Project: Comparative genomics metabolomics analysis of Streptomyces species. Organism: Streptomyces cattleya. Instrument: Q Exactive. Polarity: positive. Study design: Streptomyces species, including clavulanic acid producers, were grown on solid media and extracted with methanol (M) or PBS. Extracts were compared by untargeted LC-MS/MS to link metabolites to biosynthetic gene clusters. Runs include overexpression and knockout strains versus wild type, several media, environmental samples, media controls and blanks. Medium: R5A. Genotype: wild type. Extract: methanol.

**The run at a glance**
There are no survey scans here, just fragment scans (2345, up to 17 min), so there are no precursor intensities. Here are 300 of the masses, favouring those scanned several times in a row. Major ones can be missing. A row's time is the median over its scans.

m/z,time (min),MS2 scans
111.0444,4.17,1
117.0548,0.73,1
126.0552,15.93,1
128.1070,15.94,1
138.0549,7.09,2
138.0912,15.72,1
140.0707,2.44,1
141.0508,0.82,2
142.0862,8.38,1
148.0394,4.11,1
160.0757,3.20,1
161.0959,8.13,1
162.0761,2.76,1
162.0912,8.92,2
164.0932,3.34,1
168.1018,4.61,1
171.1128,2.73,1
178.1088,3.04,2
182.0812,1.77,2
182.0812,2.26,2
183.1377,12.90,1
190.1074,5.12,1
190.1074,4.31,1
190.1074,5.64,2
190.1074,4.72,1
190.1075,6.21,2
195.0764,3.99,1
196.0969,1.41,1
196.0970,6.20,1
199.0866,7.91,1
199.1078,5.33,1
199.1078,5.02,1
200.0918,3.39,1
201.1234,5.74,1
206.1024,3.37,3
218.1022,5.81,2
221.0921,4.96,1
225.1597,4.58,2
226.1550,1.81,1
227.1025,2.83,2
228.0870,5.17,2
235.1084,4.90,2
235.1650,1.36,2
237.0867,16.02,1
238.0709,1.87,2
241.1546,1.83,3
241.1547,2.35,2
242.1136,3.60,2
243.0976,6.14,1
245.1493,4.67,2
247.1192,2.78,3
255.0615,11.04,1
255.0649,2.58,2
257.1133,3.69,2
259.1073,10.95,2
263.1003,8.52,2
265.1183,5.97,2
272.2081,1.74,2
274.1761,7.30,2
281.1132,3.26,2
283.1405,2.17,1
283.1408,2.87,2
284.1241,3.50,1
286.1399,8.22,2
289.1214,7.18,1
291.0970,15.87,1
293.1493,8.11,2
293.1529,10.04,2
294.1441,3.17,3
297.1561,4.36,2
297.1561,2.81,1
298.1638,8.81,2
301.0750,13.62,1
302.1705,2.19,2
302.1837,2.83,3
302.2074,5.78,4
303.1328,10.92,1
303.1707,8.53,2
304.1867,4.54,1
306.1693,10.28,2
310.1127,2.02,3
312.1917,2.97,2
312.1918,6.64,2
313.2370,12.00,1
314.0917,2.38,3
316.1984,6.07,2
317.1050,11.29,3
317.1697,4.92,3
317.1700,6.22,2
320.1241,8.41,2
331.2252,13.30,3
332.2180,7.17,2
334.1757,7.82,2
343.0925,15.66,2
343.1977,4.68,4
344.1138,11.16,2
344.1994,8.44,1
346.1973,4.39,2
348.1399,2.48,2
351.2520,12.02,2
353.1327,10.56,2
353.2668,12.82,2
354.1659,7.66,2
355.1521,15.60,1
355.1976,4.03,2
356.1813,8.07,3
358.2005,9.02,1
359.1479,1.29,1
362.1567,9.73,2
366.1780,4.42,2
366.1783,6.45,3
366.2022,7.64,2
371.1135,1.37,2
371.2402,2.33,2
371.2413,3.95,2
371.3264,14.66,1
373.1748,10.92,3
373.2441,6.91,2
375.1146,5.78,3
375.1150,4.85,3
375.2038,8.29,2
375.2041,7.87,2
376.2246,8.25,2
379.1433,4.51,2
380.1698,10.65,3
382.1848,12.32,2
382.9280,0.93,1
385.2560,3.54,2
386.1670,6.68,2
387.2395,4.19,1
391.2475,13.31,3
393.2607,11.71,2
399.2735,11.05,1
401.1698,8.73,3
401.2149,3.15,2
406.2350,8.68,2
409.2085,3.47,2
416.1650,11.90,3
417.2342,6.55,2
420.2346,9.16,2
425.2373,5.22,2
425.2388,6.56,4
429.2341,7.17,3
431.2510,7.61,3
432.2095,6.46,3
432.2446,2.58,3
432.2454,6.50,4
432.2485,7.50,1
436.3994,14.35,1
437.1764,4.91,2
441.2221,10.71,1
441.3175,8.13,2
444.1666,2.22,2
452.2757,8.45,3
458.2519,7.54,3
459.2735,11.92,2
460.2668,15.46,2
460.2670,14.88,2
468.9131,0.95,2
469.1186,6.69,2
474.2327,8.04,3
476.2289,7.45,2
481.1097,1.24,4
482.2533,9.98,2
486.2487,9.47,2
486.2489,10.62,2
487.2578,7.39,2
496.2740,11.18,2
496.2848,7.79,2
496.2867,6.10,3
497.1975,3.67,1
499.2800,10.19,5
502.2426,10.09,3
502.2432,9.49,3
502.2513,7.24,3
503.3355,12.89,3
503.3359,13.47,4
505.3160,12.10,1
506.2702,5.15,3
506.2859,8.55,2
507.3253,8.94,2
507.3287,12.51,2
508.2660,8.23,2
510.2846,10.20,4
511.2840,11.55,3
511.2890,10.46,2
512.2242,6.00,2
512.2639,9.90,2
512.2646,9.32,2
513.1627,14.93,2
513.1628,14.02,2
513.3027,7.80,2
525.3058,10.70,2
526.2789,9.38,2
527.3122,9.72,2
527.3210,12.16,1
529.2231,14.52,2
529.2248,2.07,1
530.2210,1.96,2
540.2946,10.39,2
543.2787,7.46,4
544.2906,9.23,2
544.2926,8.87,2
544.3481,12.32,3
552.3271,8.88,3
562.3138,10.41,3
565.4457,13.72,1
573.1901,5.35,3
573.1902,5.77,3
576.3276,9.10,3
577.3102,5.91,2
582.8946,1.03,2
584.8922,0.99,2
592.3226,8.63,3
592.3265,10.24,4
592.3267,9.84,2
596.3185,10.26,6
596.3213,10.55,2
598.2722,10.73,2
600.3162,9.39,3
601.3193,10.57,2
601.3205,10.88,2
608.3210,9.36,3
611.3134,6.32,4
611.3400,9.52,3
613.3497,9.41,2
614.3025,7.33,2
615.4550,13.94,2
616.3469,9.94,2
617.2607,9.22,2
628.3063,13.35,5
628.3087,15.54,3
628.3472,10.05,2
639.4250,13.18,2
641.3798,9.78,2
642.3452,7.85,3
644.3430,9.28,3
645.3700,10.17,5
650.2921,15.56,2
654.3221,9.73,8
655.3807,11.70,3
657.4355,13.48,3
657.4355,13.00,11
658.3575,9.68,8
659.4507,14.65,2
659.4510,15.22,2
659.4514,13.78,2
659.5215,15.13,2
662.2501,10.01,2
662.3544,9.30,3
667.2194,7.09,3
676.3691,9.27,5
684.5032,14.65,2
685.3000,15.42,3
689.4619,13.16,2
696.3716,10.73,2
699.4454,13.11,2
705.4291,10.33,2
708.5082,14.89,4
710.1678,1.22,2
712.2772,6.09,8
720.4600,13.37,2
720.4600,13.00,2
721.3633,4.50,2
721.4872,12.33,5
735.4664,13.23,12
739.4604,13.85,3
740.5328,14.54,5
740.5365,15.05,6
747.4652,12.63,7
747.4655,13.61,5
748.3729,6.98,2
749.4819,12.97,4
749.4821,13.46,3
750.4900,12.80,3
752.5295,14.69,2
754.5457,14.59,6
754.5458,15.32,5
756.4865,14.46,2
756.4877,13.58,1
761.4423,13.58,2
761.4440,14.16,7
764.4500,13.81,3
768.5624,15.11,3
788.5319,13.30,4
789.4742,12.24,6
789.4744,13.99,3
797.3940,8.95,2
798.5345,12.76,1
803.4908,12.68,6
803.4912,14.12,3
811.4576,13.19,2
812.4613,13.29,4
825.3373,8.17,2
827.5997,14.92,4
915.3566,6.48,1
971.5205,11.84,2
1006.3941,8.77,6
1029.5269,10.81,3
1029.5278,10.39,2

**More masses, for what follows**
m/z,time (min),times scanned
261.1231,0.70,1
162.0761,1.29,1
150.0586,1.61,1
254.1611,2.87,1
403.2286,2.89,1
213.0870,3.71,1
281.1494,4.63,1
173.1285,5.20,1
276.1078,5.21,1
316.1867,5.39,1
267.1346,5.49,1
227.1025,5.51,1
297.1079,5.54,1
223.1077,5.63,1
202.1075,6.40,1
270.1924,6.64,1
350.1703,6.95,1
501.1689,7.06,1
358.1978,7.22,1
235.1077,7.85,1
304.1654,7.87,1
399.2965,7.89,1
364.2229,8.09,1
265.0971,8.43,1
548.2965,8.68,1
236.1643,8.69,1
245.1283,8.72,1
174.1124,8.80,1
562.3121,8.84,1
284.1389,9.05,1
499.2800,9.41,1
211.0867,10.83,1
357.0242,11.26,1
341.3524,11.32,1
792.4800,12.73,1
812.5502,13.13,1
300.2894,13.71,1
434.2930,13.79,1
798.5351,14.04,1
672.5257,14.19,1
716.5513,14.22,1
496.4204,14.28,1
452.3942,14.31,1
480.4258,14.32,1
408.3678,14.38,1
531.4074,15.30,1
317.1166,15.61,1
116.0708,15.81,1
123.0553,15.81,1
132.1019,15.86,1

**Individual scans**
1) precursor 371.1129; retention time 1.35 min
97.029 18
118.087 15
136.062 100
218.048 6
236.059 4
Likely s-adenosyl-l-cysteine, Nc1ncnc2c1ncn2C1OC(CSCC(N)C(=O)O)C(O)C1O (C13H18N6O5S, [M+H]+). Confidence 0.71. Likely class: 5'-deoxyribonucleosides.
Peak formulas, by exact mass:
- 236.059 = C8H14NO5S+ (piece *C1OC(CSCC(N)C(=O)O)C(O)C1O)
- 218.048 = C8H12NO4S+
- 136.062 = C5H6N5+ protonated adenine
- 118.087 = C5H12NO2+
- 97.029 = C5H5O2+
Ranked candidates for C13H18N6O5S [M+H]+:
- s-adenosyl-l-cysteine, Nc1ncnc2c1ncn2C1OC(CSCC(N)C(=O)O)C(O)C1O 71%
- something else 29%

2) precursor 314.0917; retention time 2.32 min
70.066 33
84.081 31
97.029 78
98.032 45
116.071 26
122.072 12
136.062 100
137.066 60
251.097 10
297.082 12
[M+H]+ of C11H15N5O4S; a weak lead is 5'-Deoxy-5'-(methylsulfinyl)adenosine, C[S+]([O-])CC1OC(n2cnc3c(N)ncnc32)C(O)C1O or something close to it. Confidence 0.68. Likely class: 5'-deoxyribonucleosides.
Peak formulas, by exact mass:
- 136.062 = C5H6N5+
- 122.072 = C6H8N3+
- 116.071 = C5H10NO2+
- 97.029 = C5H5O2+
- 84.081 = C5H10N+
- 70.066 = C4H8N+
Ranked candidates for C11H15N5O4S [M+H]+:
- 5'-Deoxy-5'-(methylsulfinyl)adenosine, C[S+]([O-])CC1OC(n2cnc3c(N)ncnc32)C(O)C1O 34%
- something else 66%

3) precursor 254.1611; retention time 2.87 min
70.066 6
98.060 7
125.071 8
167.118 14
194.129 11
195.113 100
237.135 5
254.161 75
[M+H]+ of C11H19N5O2; a weak lead is Verpacamide A, NC(N)=NCCCC1NC(=O)C2CCCN2C1=O or something close to it. Confidence 0.60. Likely class: Carboxylic acids and derivatives.
Peak formulas, by exact mass:
- 254.161 = precursor
- 237.135 = C11H17N4O2+ loss of NH3
- 195.113 = C10H15N2O2+ loss of CH5N3
- 194.129 = C10H16N3O+ loss of CH4N2O
- 167.118 = C9H15N2O+ loss of C2H5N3O
- 125.071 = C6H9N2O+
- 98.060 = C5H8NO+
- 70.066 = C4H8N+

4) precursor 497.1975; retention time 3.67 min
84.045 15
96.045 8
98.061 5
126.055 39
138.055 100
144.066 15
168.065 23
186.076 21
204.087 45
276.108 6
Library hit: (NAG)(NAM)-None; C19H32N2O13; [M+H]+; CC(=O)NC1C(OC2C(CO)OC(O)C(NC(C)=O)C2OC(C)C(=O)O)OC(CO)C(O)C1O. Class: Organic oxygen compounds > Organooxygen compounds.
Peak formulas, by exact mass:
- 276.108 = C11H18NO7+ (piece *C1C(CO)OC(O)C(NC(C)=O)C1OC(C)C(=O)O)
- 204.087 = C8H14NO5+ HexNAc oxonium
- 186.076 = C8H12NO4+
- 168.065 = C8H10NO3+
- 144.066 = C6H10NO3+
- 138.055 = C7H8NO2+
- 126.055 = C6H8NO2+
- 98.061 = C5H8NO+
- 84.045 = C4H6NO+

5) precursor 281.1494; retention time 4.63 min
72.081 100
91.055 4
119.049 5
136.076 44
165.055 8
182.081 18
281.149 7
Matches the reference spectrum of Val-Tyr. Formula C14H20N2O4, ion [M+H]+, structure c1cc(CC(NC(=O)C(N)C(C)C)C(=O)O)ccc1O. (Organic acids and derivatives > Carboxylic acids and derivatives).
Peak formulas, by exact mass:
- 281.149 = precursor
- 182.081 = C9H12NO3+ (piece *NC(Cc1ccc(O)cc1)C(=O)O)
- 165.055 = C9H9O3+ (piece *C(Cc1ccc(O)cc1)C(=O)O)
- 136.076 = C8H10NO+ tyrosine immonium
- 119.049 = C8H7O+
- 91.055 = C7H7+ benzyl/tropylium
- 72.081 = C4H10N+ valine immonium

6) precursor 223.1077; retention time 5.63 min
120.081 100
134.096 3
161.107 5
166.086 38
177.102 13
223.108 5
Level 2: Glycyl-L-phenylalanine | C11H14N2O3 | [M+H]+ | NCC(=O)NC(Cc1ccccc1)C(=O)O. Class: Carboxylic acids and derivatives.
Peak formulas, by exact mass:
- 223.108 = precursor
- 177.102 = C10H13N2O+ loss of CH2O2
- 166.086 = C9H12NO2+ (piece *NC(Cc1ccccc1)C(=O)O)
- 120.081 = C8H10N+ phenylalanine immonium

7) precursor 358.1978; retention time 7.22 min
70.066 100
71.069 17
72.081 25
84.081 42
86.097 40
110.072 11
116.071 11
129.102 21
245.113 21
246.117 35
[M+H]+ of C16H27N3O6; a weak lead is Ile-Pro-Glu, CCC(C)C(N)C(=O)N1CCCC1C(=O)NC(CCC(=O)O)C(=O)O or something close to it. Confidence 0.50.
Peak formulas, by exact mass:
- 245.113 = C10H17N2O5+
- 129.102 = C6H13N2O+
- 116.071 = C5H10NO2+
- 110.072 = C5H8N3+
- 86.097 = C5H12N+
- 84.081 = C5H10N+
- 72.081 = C4H10N+
- 70.066 = C4H8N+
Ranked candidates for C16H27N3O6 [M+H]+:
- Ile-Pro-Glu, CCC(C)C(N)C(=O)N1CCCC1C(=O)NC(CCC(=O)O)C(=O)O 8%
- Leu-Pro-Glu, CC(C)CC(N)C(=O)N1CCCC1C(=O)NC(CCC(=O)O)C(=O)O 4%
- something else 88%

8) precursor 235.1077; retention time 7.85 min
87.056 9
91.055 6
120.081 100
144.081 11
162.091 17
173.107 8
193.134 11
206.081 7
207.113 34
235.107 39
[M+H]+ of C12H14N2O3; a weak lead is CYCLO(-PHE-SER), O=C1NC(Cc2ccccc2)C(=O)NC1CO or something close to it. Confidence 0.60.
Peak formulas, by exact mass:
- 235.107 = precursor
- 207.113 = C11H15N2O2+ loss of CO
- 206.081 = C11H12NO3+ loss of CH3N
- 173.107 = C11H13N2+ loss of CH2O3
- 162.091 = C10H12NO+ loss of C2H3NO2
- 144.081 = C10H10N+ loss of C2H5NO3
- 120.081 = C8H10N+
- 91.055 = C7H7+
- 87.056 = C3H7N2O+

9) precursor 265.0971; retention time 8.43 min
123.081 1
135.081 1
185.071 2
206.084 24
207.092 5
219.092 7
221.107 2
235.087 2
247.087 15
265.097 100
Likely Perlolyrine, OCc1ccc(-c2nccc3c2[nH]c2ccccc23)o1 (C16H12N2O2, [M+H]+). Confidence 0.72.
Peak formulas, by exact mass:
- 265.097 = precursor
- 247.087 = C16H11N2O+ loss of H2O
- 235.087 = C15H11N2O+ loss of CH2O
- 221.107 = C15H13N2+ loss of CO2
- 219.092 = C15H11N2+ loss of CH2O2
- 207.092 = C14H11N2+ loss of C2H2O2
- 206.084 = C14H10N2+•
- 185.071 = C11H9N2O+ loss of C5H4O
Ranked candidates for C16H12N2O2 [M+H]+:
- Perlolyrine, OCc1ccc(-c2nccc3c2[nH]c2ccccc23)o1 72%
- something else 28%

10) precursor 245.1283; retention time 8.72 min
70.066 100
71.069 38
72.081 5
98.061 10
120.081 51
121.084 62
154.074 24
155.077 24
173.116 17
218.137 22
[M+H]+ of C14H16N2O2; probably cyclo(L-Phe-D-Pro), O=C1NC(Cc2ccccc2)C(=O)N2CCCC12 or a near isomer. Confidence 0.87. Likely class: Carboxylic acids and derivatives.
Peak formulas, by exact mass:
- 154.074 = C7H10N2O2+•
- 120.081 = C8H10N+
- 98.061 = C5H8NO+
- 72.081 = C4H10N+
- 70.066 = C4H8N+

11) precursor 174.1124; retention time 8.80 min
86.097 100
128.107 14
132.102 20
[M+H]+ of C8H15NO3; a weak lead is N-acetyl-l-leucine, CC(=O)NC(CC(C)C)C(=O)O or something close to it. Confidence 0.57. Likely class: Carboxylic acids and derivatives.
Peak formulas, by exact mass:
- 132.102 = C6H14NO2+ loss of C2H2O
- 128.107 = C7H14NO+ loss of CH2O2
- 86.097 = C5H12N+ loss of C3H4O3

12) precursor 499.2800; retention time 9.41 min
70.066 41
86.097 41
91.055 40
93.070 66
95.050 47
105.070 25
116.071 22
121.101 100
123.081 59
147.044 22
Likely FW-04-806, CC1=CC(C)CC(C)C(Cc2cnco2)OC(=O)C(C)=CC(C)CC(C)C(Cc2cnco2)OC1=O (C28H38N2O6, [M+H]+). Confidence 0.79.
Peak formulas, by exact mass:
- 147.044 = C9H7O2+
- 123.081 = C8H11O+
- 121.101 = C9H13+
- 116.071 = C5H10NO2+
- 105.070 = C8H9+
- 95.050 = C6H7O+
- 93.070 = C7H9+
- 91.055 = C7H7+
- 86.097 = C5H12N+
- 70.066 = C4H8N+
Ranked candidates for C28H38N2O6 [M+H]+:
- FW-04-806, CC1=CC(C)CC(C)C(Cc2cnco2)OC(=O)C(C)=CC(C)CC(C)C(Cc2cnco2)OC1=O 79%
- something else 21%

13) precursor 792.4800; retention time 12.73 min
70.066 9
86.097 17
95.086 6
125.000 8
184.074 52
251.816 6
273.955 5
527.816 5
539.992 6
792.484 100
A weak lead: PS 37:7, C43H70NO10P, [M+H]+. Confidence 0.62.
Peak formulas, by exact mass:
- 792.484 = precursor
- 184.074 = C5H15NO4P+
- 125.000 = C2H6O4P+
- 95.086 = C7H11+
- 86.097 = C5H12N+
- 70.066 = C4H8N+

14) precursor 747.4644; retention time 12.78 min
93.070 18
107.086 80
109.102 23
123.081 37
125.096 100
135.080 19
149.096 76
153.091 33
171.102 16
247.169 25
[M+Na]+ of C40H68O11; probably Nigericin, COC1CC(CC2CCC(C)C(C(C)C(=O)O)O2)OC2(OC(C)(C3CCC(C)(C4OC(C5OC(O)(CO)C(C)CC5C)CC4C)O3)CC2C)C1C or a near isomer. This ion alone may not settle the call. Confidence 0.86.
Peak formulas, by exact mass:
- 247.169 = C16H23O2+
- 171.102 = C9H15O3+
- 153.091 = C9H13O2+
- 149.096 = C10H13O+
- 135.080 = C9H11O+
- 125.096 = C8H13O+
- 123.081 = C8H11O+
- 109.102 = C8H13+
- 107.086 = C8H11+
- 93.070 = C7H9+

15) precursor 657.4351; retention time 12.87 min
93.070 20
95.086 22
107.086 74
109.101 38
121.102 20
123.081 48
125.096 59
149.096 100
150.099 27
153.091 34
[M+H]+ of C39H60O8; a weak lead is C=CC=CCCC1OC2CCC3(C)OC4C(O)CC5(C)OC(CCC=C(C)C(C)=CC=O)C(C)CC5OC4CC3OC2CCC1(C)O or something close to it. Confidence 0.51.
Peak formulas, by exact mass:
- 153.091 = C9H13O2+
- 149.096 = C10H13O+
- 125.096 = C8H13O+
- 123.081 = C8H11O+
- 121.102 = C9H13+
- 109.101 = C8H13+
- 107.086 = C8H11+
- 95.086 = C7H11+
- 93.070 = C7H9+
Ranked candidates for C39H60O8 [M+H]+:
- C=CC=CCCC1OC2CCC3(C)OC4C(O)CC5(C)OC(CCC=C(C)C(C)=CC=O)C(C)CC5OC4CC3OC2CCC1(C)O 17%
- C=CC=CCCC1CC(C)(O)CC2OC3CC4OC5CC(C)C(CCC=C(C)C(C)=CC=O)OC5(C)CC(O)C4OC3(C)CCC2O1 10%
- something else 73%

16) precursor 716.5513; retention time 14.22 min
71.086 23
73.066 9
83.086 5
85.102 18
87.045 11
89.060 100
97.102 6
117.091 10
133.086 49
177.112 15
[M+NH4]+ of C36H74O12; a weak lead is CCCCCCCCCCCCCCOCCOCCOCCOCCOCCOCCOCCOCCOCCOCCOCCO or something close to it. Confidence 0.68.
Peak formulas, by exact mass:
- 177.112 = C8H17O4+
- 133.086 = C6H13O3+
- 117.091 = C6H13O2+
- 97.102 = C7H13+
- 89.060 = C4H9O2+
- 87.045 = C4H7O2+
- 85.102 = C6H13+
- 83.086 = C6H11+
- 73.066 = C4H9O+
- 71.086 = C5H11+

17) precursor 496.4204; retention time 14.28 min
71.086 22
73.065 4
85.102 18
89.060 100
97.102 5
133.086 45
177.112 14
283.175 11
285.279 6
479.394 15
[M+NH4]+ of C26H54O7; a weak lead is 3,6,9,12,15,18-Hexaoxadotriacontan-1-ol, CCCCCCCCCCCCCCOCCOCCOCCOCCOCCOCCO or something close to it. Confidence 0.57.
Peak formulas, by exact mass:
- 479.394 = C26H55O7+ loss of NH3
- 283.175 = C12H27O7+
- 97.102 = C7H13+
- 85.102 = C6H13+
- 73.065 = C4H9O+
- 71.086 = C5H11+

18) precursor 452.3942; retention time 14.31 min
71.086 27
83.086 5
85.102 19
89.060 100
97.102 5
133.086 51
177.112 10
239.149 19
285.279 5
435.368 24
[M+NH4]+ of C24H50O6; probably CCCCCCCCCCCCCCOCCOCCOCCOCCOCCO or a near isomer. Confidence 0.72. Likely class: Organooxygen compounds.
Peak formulas, by exact mass:
- 435.368 = C24H51O6+ loss of NH3
- 239.149 = C10H23O6+
- 97.102 = C7H13+
- 85.102 = C6H13+
- 83.086 = C6H11+
- 71.086 = C5H11+

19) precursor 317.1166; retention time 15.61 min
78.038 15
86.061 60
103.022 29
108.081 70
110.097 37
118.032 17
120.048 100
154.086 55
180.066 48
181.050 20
[M+H]+ of C13H20N2O5S; a weak lead is Carbapenam 17927-D, CC(=O)NCCSC1CC2C(C(C)O)C(=O)N2C1C(=O)O or something close to it. Confidence 0.50.
Peak formulas, by exact mass:
- 181.050 = C9H9O4+
- 180.066 = C9H10NO3+
- 154.086 = C8H12NO2+
- 120.048 = C4H10NOS+
- 118.032 = C4H8NOS+
- 110.097 = C7H12N+
- 108.081 = C7H10N+
- 103.022 = C4H7OS+
- 86.061 = C4H8NO+
- 78.038 = C2H8NS+
Ranked candidates for C13H20N2O5S [M+H]+:
- Carbapenam 17927-D, CC(=O)NCCSC1CC2C(C(C)O)C(=O)N2C1C(=O)O 20%
- something else 80%

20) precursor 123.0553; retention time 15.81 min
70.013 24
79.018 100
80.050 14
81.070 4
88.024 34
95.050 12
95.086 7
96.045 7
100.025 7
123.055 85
Tentatively Nicotinamide, NC(=O)c1cccnc1 (C6H6N2O, [M+H]+). Confidence 0.51.
Peak formulas, by exact mass:
- 123.055 = precursor
- 96.045 = C5H6NO+ loss of HCN
- 80.050 = C5H6N+ loss of HNCO
- 79.018 = C5H3O+ loss of CH4N2
Ranked candidates for C6H6N2O [M+H]+:
- Nicotinamide, NC(=O)c1cccnc1 51%
- something else 49%

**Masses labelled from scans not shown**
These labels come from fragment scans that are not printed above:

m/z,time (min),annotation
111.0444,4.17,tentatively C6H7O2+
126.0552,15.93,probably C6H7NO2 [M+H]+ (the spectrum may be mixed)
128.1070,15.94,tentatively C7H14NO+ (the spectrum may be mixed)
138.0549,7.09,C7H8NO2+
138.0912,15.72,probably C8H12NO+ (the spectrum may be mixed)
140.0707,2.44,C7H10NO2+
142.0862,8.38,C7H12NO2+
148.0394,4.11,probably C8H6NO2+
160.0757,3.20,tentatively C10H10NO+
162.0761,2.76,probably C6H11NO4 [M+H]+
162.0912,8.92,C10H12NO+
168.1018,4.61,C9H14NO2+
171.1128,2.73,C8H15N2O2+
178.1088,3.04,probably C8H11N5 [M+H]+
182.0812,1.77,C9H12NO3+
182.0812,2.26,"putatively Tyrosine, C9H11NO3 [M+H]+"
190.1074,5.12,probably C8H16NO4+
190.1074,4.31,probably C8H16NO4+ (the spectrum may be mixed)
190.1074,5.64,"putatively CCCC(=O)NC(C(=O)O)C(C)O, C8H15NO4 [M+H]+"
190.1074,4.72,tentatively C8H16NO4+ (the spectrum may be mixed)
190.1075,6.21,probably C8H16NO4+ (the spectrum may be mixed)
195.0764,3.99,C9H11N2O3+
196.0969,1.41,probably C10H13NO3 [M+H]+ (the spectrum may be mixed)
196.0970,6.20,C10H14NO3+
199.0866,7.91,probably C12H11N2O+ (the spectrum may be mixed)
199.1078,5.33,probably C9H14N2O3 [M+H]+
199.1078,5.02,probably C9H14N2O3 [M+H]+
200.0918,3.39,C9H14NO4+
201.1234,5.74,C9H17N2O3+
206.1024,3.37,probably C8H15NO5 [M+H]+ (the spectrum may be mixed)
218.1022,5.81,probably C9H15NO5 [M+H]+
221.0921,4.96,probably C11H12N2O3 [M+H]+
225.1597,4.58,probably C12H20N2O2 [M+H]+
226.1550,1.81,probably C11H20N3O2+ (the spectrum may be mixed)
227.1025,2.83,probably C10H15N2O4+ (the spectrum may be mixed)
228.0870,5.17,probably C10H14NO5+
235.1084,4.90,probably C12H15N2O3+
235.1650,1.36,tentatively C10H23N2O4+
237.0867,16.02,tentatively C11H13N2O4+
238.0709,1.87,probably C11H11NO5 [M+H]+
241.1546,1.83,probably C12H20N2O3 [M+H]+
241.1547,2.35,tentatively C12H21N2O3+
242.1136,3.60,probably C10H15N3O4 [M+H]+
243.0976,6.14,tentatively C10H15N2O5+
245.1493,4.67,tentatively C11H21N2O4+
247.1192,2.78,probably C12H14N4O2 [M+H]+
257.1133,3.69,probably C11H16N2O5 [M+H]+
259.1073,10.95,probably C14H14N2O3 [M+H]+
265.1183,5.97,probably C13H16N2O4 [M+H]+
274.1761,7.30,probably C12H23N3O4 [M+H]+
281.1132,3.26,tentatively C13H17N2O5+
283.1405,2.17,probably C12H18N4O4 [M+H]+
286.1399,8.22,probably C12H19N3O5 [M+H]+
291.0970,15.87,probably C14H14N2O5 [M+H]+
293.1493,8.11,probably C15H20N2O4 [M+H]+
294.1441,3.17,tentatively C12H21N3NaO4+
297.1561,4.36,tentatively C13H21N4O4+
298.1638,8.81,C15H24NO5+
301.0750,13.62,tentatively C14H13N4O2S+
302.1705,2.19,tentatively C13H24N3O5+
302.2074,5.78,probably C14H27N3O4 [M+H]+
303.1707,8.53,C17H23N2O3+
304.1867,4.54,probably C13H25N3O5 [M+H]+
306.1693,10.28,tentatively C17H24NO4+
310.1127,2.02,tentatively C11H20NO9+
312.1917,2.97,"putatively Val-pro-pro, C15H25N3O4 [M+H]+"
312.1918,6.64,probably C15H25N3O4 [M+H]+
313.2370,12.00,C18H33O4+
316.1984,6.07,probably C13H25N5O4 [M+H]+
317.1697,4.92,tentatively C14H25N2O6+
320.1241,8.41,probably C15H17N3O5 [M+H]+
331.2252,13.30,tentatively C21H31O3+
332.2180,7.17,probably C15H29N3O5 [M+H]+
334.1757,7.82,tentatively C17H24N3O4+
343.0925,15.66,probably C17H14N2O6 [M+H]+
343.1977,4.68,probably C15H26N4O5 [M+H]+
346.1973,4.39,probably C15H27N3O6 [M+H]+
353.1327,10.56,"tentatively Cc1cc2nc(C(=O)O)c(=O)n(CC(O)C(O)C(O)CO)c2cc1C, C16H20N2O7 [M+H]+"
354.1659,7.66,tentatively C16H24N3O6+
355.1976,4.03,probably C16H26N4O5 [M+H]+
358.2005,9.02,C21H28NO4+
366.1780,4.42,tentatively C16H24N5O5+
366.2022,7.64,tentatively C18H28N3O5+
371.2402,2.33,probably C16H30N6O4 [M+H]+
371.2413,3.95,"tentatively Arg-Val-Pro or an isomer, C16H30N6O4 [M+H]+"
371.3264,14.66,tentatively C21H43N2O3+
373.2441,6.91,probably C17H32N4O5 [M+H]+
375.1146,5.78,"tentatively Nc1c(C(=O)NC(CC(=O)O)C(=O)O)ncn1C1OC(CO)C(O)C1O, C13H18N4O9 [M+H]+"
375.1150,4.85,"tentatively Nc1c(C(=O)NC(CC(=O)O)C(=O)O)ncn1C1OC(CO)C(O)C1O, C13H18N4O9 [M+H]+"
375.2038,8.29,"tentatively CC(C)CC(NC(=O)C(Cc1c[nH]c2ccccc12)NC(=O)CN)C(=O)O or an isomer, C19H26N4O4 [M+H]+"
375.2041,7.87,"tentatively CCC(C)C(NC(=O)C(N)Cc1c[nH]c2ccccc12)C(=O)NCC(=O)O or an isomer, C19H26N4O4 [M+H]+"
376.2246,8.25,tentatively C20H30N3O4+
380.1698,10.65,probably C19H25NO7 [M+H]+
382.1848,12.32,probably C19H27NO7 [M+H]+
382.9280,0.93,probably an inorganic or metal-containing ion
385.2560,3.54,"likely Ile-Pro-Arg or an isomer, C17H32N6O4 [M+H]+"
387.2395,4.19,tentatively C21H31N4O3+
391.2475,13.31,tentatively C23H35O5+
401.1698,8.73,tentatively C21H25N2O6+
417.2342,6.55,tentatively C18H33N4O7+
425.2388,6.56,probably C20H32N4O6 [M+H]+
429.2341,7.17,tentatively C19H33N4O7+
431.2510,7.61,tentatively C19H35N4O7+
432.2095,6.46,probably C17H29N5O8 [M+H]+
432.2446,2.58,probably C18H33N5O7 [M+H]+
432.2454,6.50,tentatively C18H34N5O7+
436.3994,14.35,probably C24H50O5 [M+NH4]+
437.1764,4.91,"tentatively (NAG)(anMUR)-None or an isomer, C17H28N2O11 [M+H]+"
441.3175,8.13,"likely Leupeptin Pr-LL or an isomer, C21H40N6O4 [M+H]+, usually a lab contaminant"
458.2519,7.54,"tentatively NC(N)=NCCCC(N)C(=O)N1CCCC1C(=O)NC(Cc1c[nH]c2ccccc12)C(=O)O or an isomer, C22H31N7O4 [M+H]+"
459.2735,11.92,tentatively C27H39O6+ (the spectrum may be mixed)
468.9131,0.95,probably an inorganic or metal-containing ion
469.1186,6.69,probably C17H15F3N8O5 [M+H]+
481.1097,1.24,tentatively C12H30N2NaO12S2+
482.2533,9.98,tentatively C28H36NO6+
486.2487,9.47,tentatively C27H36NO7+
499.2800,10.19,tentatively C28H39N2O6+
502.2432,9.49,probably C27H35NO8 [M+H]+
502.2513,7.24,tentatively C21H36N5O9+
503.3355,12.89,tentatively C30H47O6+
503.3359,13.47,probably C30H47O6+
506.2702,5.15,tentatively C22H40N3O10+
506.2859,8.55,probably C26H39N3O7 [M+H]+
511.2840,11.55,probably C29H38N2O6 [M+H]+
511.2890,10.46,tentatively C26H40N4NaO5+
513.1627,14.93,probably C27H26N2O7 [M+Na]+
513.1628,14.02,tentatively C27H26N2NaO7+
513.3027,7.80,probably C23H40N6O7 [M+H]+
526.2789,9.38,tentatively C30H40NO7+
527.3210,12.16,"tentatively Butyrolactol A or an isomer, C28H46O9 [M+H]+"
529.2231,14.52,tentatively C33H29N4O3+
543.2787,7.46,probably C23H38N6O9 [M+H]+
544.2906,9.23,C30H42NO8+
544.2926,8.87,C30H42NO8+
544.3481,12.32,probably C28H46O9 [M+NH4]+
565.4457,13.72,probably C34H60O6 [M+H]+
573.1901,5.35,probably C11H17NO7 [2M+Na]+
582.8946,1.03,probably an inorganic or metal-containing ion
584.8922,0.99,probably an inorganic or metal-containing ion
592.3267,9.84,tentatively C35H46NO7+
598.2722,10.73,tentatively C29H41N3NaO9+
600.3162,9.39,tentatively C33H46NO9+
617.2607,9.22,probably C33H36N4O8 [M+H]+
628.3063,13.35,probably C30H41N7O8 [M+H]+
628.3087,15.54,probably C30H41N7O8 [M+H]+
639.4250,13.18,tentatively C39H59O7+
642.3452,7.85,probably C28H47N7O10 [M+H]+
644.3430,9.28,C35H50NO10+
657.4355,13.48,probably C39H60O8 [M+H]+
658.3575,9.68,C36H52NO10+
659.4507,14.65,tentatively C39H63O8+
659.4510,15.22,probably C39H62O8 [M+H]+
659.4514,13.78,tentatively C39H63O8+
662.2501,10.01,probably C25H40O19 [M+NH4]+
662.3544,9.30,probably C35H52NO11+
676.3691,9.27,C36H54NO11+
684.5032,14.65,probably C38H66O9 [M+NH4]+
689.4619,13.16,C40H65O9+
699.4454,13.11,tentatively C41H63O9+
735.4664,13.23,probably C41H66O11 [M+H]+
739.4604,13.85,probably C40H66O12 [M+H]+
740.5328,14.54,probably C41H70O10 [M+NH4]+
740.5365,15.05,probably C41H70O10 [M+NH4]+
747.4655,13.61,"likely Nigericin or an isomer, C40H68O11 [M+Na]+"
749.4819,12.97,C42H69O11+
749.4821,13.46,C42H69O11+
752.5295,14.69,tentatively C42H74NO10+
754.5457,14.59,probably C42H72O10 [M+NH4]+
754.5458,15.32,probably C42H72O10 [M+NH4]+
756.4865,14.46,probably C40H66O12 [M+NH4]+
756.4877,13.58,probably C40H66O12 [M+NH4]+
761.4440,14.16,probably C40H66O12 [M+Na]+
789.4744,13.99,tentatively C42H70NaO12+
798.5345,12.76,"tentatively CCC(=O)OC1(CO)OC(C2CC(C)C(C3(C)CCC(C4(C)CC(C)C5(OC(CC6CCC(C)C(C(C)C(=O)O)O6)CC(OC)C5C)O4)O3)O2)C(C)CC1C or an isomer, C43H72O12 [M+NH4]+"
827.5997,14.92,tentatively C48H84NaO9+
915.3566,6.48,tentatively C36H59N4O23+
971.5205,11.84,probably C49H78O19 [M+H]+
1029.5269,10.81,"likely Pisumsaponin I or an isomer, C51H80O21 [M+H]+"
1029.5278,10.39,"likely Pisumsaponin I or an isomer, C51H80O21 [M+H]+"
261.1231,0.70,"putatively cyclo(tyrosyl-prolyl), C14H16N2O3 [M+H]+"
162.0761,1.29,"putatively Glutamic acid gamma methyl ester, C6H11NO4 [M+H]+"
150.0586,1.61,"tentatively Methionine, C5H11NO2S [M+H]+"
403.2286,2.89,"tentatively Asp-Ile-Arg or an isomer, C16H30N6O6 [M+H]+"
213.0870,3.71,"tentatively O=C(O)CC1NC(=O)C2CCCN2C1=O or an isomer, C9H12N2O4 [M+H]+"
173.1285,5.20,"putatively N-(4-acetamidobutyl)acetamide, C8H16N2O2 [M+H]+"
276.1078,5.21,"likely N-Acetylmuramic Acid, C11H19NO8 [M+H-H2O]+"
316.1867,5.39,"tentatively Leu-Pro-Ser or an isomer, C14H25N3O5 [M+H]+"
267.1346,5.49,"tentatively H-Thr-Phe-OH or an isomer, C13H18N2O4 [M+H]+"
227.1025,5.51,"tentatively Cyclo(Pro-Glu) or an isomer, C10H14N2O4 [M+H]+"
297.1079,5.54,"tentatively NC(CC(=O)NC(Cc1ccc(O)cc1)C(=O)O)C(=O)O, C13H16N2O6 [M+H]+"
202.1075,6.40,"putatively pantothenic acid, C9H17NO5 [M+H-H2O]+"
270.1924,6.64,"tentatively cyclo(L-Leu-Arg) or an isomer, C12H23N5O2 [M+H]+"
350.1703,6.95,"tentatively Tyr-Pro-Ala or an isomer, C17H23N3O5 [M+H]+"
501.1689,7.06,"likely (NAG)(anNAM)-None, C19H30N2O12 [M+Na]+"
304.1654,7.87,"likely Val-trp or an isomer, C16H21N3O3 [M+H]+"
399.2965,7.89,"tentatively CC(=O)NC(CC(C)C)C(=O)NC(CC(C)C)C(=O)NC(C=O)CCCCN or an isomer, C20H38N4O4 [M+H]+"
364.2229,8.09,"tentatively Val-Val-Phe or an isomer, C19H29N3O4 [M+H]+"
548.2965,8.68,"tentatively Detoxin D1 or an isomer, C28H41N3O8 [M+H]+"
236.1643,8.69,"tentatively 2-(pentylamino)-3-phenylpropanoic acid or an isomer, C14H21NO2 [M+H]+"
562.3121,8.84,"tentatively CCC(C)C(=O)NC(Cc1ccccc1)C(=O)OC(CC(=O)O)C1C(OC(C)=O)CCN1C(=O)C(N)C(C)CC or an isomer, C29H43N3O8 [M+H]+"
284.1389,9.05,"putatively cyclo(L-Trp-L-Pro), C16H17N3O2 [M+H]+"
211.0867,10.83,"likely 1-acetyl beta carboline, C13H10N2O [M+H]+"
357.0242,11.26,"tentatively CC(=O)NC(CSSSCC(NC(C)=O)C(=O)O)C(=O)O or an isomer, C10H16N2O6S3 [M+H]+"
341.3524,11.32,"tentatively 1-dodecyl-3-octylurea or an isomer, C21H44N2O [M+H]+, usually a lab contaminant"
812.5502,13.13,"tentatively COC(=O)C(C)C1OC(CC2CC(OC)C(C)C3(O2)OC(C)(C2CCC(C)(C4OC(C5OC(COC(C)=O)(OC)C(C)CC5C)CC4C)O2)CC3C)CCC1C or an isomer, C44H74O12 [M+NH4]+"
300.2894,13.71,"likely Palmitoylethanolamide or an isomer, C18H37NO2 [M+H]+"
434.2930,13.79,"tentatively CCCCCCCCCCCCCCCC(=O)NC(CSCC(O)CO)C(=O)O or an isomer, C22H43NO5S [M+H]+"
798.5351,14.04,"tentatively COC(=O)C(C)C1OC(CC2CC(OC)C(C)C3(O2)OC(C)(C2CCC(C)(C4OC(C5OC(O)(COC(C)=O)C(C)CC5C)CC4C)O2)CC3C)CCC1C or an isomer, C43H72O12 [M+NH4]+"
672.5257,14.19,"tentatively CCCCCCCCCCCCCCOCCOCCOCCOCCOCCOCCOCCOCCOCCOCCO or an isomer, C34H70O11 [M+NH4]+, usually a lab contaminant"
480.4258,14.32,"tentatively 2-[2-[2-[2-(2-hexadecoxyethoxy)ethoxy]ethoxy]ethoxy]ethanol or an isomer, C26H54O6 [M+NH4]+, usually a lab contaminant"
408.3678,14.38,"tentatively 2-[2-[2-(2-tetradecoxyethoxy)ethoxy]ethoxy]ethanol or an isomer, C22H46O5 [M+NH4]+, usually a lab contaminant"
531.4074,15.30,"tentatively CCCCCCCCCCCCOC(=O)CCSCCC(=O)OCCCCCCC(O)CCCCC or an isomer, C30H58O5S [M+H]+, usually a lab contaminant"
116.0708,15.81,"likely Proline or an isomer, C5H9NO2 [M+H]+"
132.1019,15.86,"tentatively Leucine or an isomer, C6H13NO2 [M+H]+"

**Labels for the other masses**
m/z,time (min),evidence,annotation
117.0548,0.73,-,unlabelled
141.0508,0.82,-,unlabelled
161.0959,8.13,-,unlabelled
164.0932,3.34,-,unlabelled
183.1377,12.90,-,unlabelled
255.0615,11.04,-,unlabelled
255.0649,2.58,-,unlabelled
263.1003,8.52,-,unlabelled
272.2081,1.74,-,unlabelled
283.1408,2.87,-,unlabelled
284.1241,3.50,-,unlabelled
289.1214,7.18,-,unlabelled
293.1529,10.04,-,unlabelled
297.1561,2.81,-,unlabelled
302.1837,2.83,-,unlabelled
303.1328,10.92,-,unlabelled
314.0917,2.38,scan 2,"tentatively 5'-Deoxy-5'-(methylsulfinyl)adenosine or an isomer, C11H15N5O4S [M+H]+"
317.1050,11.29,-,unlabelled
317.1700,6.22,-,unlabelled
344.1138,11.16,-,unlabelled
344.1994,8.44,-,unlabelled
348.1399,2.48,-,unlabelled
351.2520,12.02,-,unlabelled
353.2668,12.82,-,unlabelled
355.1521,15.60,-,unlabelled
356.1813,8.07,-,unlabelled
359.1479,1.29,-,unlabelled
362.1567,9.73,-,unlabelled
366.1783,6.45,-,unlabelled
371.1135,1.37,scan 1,"likely s-adenosyl-l-cysteine, C13H18N6O5S [M+H]+"
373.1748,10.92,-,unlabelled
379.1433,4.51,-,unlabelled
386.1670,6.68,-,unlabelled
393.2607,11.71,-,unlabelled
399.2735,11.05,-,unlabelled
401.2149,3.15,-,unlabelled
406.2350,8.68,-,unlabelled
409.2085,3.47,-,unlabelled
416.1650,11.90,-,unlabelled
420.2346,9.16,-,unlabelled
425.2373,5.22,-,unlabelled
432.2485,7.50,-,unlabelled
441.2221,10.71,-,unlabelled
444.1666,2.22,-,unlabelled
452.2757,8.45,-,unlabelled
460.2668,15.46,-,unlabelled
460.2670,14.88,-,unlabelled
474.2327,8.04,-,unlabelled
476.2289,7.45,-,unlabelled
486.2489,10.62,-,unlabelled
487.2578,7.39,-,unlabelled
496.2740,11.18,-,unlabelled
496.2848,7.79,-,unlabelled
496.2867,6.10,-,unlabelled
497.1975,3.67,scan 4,"putatively (NAG)(NAM)-None, C19H32N2O13 [M+H]+"
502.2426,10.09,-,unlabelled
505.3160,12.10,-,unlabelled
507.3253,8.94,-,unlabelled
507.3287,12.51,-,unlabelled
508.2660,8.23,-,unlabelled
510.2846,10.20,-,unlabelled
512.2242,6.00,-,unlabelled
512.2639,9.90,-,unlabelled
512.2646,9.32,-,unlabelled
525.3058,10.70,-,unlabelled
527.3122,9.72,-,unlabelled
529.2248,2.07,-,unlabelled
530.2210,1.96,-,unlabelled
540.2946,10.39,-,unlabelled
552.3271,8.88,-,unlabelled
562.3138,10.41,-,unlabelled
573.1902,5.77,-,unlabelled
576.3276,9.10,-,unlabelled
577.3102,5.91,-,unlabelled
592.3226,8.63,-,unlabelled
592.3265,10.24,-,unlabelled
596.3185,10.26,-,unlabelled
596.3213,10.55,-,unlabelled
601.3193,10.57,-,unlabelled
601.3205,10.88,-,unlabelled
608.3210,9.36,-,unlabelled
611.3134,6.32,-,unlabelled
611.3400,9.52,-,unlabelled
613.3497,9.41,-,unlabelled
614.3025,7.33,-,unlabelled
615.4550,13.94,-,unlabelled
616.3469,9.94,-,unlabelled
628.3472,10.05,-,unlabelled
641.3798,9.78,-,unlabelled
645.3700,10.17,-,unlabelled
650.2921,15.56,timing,probably [M+Na]+ of the molecule that gives 628.3087 (C30H41N7O8)
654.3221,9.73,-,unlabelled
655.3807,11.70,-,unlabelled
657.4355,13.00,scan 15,"tentatively C=CC=CCCC1OC2CCC3(C)OC4C(O)CC5(C)OC(CCC=C(C)C(C)=CC=O)C(C)CC5OC4CC3OC2CCC1(C)O or an isomer, C39H60O8 [M+H]+"
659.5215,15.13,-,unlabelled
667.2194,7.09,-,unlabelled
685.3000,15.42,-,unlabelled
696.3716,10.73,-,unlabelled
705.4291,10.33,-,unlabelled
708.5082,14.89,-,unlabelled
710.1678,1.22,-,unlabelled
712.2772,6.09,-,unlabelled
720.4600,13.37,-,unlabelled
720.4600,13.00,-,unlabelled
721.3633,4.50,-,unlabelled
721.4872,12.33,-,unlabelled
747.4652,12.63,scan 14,"likely Nigericin or an isomer, C40H68O11 [M+Na]+"
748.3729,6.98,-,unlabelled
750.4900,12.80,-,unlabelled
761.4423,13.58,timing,probably [M+Na]+ of the molecule that gives 756.4877 (C40H66O12)
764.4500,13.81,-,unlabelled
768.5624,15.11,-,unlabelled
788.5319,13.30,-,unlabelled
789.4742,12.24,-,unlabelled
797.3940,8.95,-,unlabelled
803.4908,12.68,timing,probably [M+Na]+ of the molecule that gives 798.5345 (C43H72O12)
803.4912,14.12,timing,probably [M+Na]+ of the molecule that gives 798.5351 (C43H72O12)
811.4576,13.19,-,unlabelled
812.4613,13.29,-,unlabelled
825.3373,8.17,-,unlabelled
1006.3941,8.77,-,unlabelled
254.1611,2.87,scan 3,"tentatively Verpacamide A or an isomer, C11H19N5O2 [M+H]+"
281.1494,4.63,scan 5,"putatively Val-Tyr, C14H20N2O4 [M+H]+"
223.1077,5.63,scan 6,"putatively Glycyl-L-phenylalanine, C11H14N2O3 [M+H]+"
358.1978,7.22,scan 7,"tentatively Ile-Pro-Glu or an isomer, C16H27N3O6 [M+H]+"
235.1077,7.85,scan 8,"tentatively CYCLO(-PHE-SER) or an isomer, C12H14N2O3 [M+H]+"
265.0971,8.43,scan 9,"likely Perlolyrine, C16H12N2O2 [M+H]+"
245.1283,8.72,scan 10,"likely cyclo(L-Phe-D-Pro) or an isomer, C14H16N2O2 [M+H]+"
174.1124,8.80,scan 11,"tentatively N-acetyl-l-leucine or an isomer, C8H15NO3 [M+H]+"
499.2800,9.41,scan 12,"likely FW-04-806, C28H38N2O6 [M+H]+"
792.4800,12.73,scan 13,"tentatively PS 37:7, C43H70NO10P [M+H]+"
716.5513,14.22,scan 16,"tentatively CCCCCCCCCCCCCCOCCOCCOCCOCCOCCOCCOCCOCCOCCOCCOCCO or an isomer, C36H74O12 [M+NH4]+, usually a lab contaminant"
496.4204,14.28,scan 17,"tentatively 3,6,9,12,15,18-Hexaoxadotriacontan-1-ol or an isomer, C26H54O7 [M+NH4]+, usually a lab contaminant"
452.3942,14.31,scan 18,"likely CCCCCCCCCCCCCCOCCOCCOCCOCCOCCO or an isomer, C24H50O6 [M+NH4]+, usually a lab contaminant"
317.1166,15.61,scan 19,"tentatively Carbapenam 17927-D or an isomer, C13H20N2O5S [M+H]+"
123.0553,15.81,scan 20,"tentatively Nicotinamide, C6H6N2O [M+H]+"

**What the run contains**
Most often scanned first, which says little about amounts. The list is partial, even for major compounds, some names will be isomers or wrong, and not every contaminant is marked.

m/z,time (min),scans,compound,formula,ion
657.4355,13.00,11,tentatively C=CC=CCCC1OC2CCC3(C)OC4C(O)CC5(C)OC(CCC=C(C)C(C)=CC=O)C(C)CC5OC4CC3OC2CCC1(C)O or an isomer,C39H60O8,[M+H]+
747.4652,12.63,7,likely Nigericin or an isomer,C40H68O11,[M+Na]+
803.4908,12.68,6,tentatively CCC(=O)OC1(CO)OC(C2CC(C)C(C3(C)CCC(C4(C)CC(C)C5(OC(CC6CCC(C)C(C(C)C(=O)O)O6)CC(OC)C5C)O4)O3)O2)C(C)CC1C or an isomer,C43H72O12,probably [M+Na]+
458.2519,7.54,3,tentatively NC(N)=NCCCC(N)C(=O)N1CCCC1C(=O)NC(Cc1c[nH]c2ccccc12)C(=O)O or an isomer,C22H31N7O4,[M+H]+
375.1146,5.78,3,tentatively Nc1c(C(=O)NC(CC(=O)O)C(=O)O)ncn1C1OC(CO)C(O)C1O,C13H18N4O9,[M+H]+
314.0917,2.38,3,tentatively 5'-Deoxy-5'-(methylsulfinyl)adenosine or an isomer,C11H15N5O4S,[M+H]+
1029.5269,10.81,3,likely Pisumsaponin I or an isomer,C51H80O21,[M+H]+
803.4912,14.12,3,tentatively COC(=O)C(C)C1OC(CC2CC(OC)C(C)C3(O2)OC(C)(C2CCC(C)(C4OC(C5OC(O)(COC(C)=O)C(C)CC5C)CC4C)O2)CC3C)CCC1C or an isomer,C43H72O12,probably [M+Na]+
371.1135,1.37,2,likely s-adenosyl-l-cysteine,C13H18N6O5S,[M+H]+
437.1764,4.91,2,tentatively (NAG)(anMUR)-None or an isomer,C17H28N2O11,[M+H]+
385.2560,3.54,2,likely Ile-Pro-Arg or an isomer,C17H32N6O4,[M+H]+
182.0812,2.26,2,putatively Tyrosine,C9H11NO3,[M+H]+
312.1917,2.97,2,putatively Val-pro-pro,C15H25N3O4,[M+H]+
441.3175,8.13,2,"likely Leupeptin Pr-LL or an isomer, usually a lab contaminant",C21H40N6O4,[M+H]+
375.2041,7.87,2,tentatively CCC(C)C(NC(=O)C(N)Cc1c[nH]c2ccccc12)C(=O)NCC(=O)O or an isomer,C19H26N4O4,[M+H]+
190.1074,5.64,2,putatively CCCC(=O)NC(C(=O)O)C(C)O,C8H15NO4,[M+H]+
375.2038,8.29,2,tentatively CC(C)CC(NC(=O)C(Cc1c[nH]c2ccccc12)NC(=O)CN)C(=O)O or an isomer,C19H26N4O4,[M+H]+
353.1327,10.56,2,tentatively Cc1cc2nc(C(=O)O)c(=O)n(CC(O)C(O)C(O)CO)c2cc1C,C16H20N2O7,[M+H]+
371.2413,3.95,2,tentatively Arg-Val-Pro or an isomer,C16H30N6O4,[M+H]+
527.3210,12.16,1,tentatively Butyrolactol A or an isomer,C28H46O9,[M+H]+
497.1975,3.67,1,putatively (NAG)(NAM)-None,C19H32N2O13,[M+H]+
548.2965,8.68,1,tentatively Detoxin D1 or an isomer,C28H41N3O8,[M+H]+
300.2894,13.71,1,likely Palmitoylethanolamide or an isomer,C18H37NO2,[M+H]+
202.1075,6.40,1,putatively pantothenic acid,C9H17NO5,[M+H-H2O]+
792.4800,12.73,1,tentatively PS 37:7,C43H70NO10P,[M+H]+
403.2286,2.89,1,tentatively Asp-Ile-Arg or an isomer,C16H30N6O6,[M+H]+
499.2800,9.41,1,likely FW-04-806,C28H38N2O6,[M+H]+
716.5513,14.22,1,"tentatively CCCCCCCCCCCCCCOCCOCCOCCOCCOCCOCCOCCOCCOCCOCCOCCO or an isomer, usually a lab contaminant",C36H74O12,[M+NH4]+
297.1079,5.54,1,tentatively NC(CC(=O)NC(Cc1ccc(O)cc1)C(=O)O)C(=O)O,C13H16N2O6,[M+H]+
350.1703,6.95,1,tentatively Tyr-Pro-Ala or an isomer,C17H23N3O5,[M+H]+
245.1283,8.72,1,likely cyclo(L-Phe-D-Pro) or an isomer,C14H16N2O2,[M+H]+
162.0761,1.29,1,putatively Glutamic acid gamma methyl ester,C6H11NO4,[M+H]+
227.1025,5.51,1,tentatively Cyclo(Pro-Glu) or an isomer,C10H14N2O4,[M+H]+
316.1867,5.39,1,tentatively Leu-Pro-Ser or an isomer,C14H25N3O5,[M+H]+
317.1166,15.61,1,tentatively Carbapenam 17927-D or an isomer,C13H20N2O5S,[M+H]+
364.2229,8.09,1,tentatively Val-Val-Phe or an isomer,C19H29N3O4,[M+H]+
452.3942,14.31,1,"likely CCCCCCCCCCCCCCOCCOCCOCCOCCOCCO or an isomer, usually a lab contaminant",C24H50O6,[M+NH4]+
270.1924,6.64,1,tentatively cyclo(L-Leu-Arg) or an isomer,C12H23N5O2,[M+H]+
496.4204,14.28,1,"tentatively 3,6,9,12,15,18-Hexaoxadotriacontan-1-ol or an isomer, usually a lab contaminant",C26H54O7,[M+NH4]+
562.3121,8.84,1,tentatively CCC(C)C(=O)NC(Cc1ccccc1)C(=O)OC(CC(=O)O)C1C(OC(C)=O)CCN1C(=O)C(N)C(C)CC or an isomer,C29H43N3O8,[M+H]+
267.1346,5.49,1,tentatively H-Thr-Phe-OH or an isomer,C13H18N2O4,[M+H]+
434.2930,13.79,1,tentatively CCCCCCCCCCCCCCCC(=O)NC(CSCC(O)CO)C(=O)O or an isomer,C22H43NO5S,[M+H]+
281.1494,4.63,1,putatively Val-Tyr,C14H20N2O4,[M+H]+
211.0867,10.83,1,likely 1-acetyl beta carboline,C13H10N2O,[M+H]+
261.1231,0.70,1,putatively cyclo(tyrosyl-prolyl),C14H16N2O3,[M+H]+
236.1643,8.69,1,tentatively 2-(pentylamino)-3-phenylpropanoic acid or an isomer,C14H21NO2,[M+H]+
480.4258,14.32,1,"tentatively 2-[2-[2-[2-(2-hexadecoxyethoxy)ethoxy]ethoxy]ethoxy]ethanol or an isomer, usually a lab contaminant",C26H54O6,[M+NH4]+
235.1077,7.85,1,tentatively CYCLO(-PHE-SER) or an isomer,C12H14N2O3,[M+H]+
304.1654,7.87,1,likely Val-trp or an isomer,C16H21N3O3,[M+H]+
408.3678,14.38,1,"tentatively 2-[2-[2-(2-tetradecoxyethoxy)ethoxy]ethoxy]ethanol or an isomer, usually a lab contaminant",C22H46O5,[M+NH4]+
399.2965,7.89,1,tentatively CC(=O)NC(CC(C)C)C(=O)NC(CC(C)C)C(=O)NC(C=O)CCCCN or an isomer,C20H38N4O4,[M+H]+
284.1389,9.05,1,putatively cyclo(L-Trp-L-Pro),C16H17N3O2,[M+H]+
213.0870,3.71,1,tentatively O=C(O)CC1NC(=O)C2CCCN2C1=O or an isomer,C9H12N2O4,[M+H]+
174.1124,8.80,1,tentatively N-acetyl-l-leucine or an isomer,C8H15NO3,[M+H]+
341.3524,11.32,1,"tentatively 1-dodecyl-3-octylurea or an isomer, usually a lab contaminant",C21H44N2O,[M+H]+
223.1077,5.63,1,putatively Glycyl-L-phenylalanine,C11H14N2O3,[M+H]+
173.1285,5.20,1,putatively N-(4-acetamidobutyl)acetamide,C8H16N2O2,[M+H]+
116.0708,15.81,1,likely Proline or an isomer,C5H9NO2,[M+H]+
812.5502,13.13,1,tentatively COC(=O)C(C)C1OC(CC2CC(OC)C(C)C3(O2)OC(C)(C2CCC(C)(C4OC(C5OC(COC(C)=O)(OC)C(C)CC5C)CC4C)O2)CC3C)CCC1C or an isomer,C44H74O12,[M+NH4]+
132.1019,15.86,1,tentatively Leucine or an isomer,C6H13NO2,[M+H]+
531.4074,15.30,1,"tentatively CCCCCCCCCCCCOC(=O)CCSCCC(=O)OCCCCCCC(O)CCCCC or an isomer, usually a lab contaminant",C30H58O5S,[M+H]+
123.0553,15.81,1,tentatively Nicotinamide,C6H6N2O,[M+H]+
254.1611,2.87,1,tentatively Verpacamide A or an isomer,C11H19N5O2,[M+H]+
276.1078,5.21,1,likely N-Acetylmuramic Acid,C11H19NO8,[M+H-H2O]+
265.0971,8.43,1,likely Perlolyrine,C16H12N2O2,[M+H]+
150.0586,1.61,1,tentatively Methionine,C5H11NO2S,[M+H]+
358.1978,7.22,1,tentatively Ile-Pro-Glu or an isomer,C16H27N3O6,[M+H]+
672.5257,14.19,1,"tentatively CCCCCCCCCCCCCCOCCOCCOCCOCCOCCOCCOCCOCCOCCOCCO or an isomer, usually a lab contaminant",C34H70O11,[M+NH4]+
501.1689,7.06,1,likely (NAG)(anNAM)-None,C19H30N2O12,[M+Na]+
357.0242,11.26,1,tentatively CC(=O)NC(CSSSCC(NC(C)=O)C(=O)O)C(=O)O or an isomer,C10H16N2O6S3,[M+H]+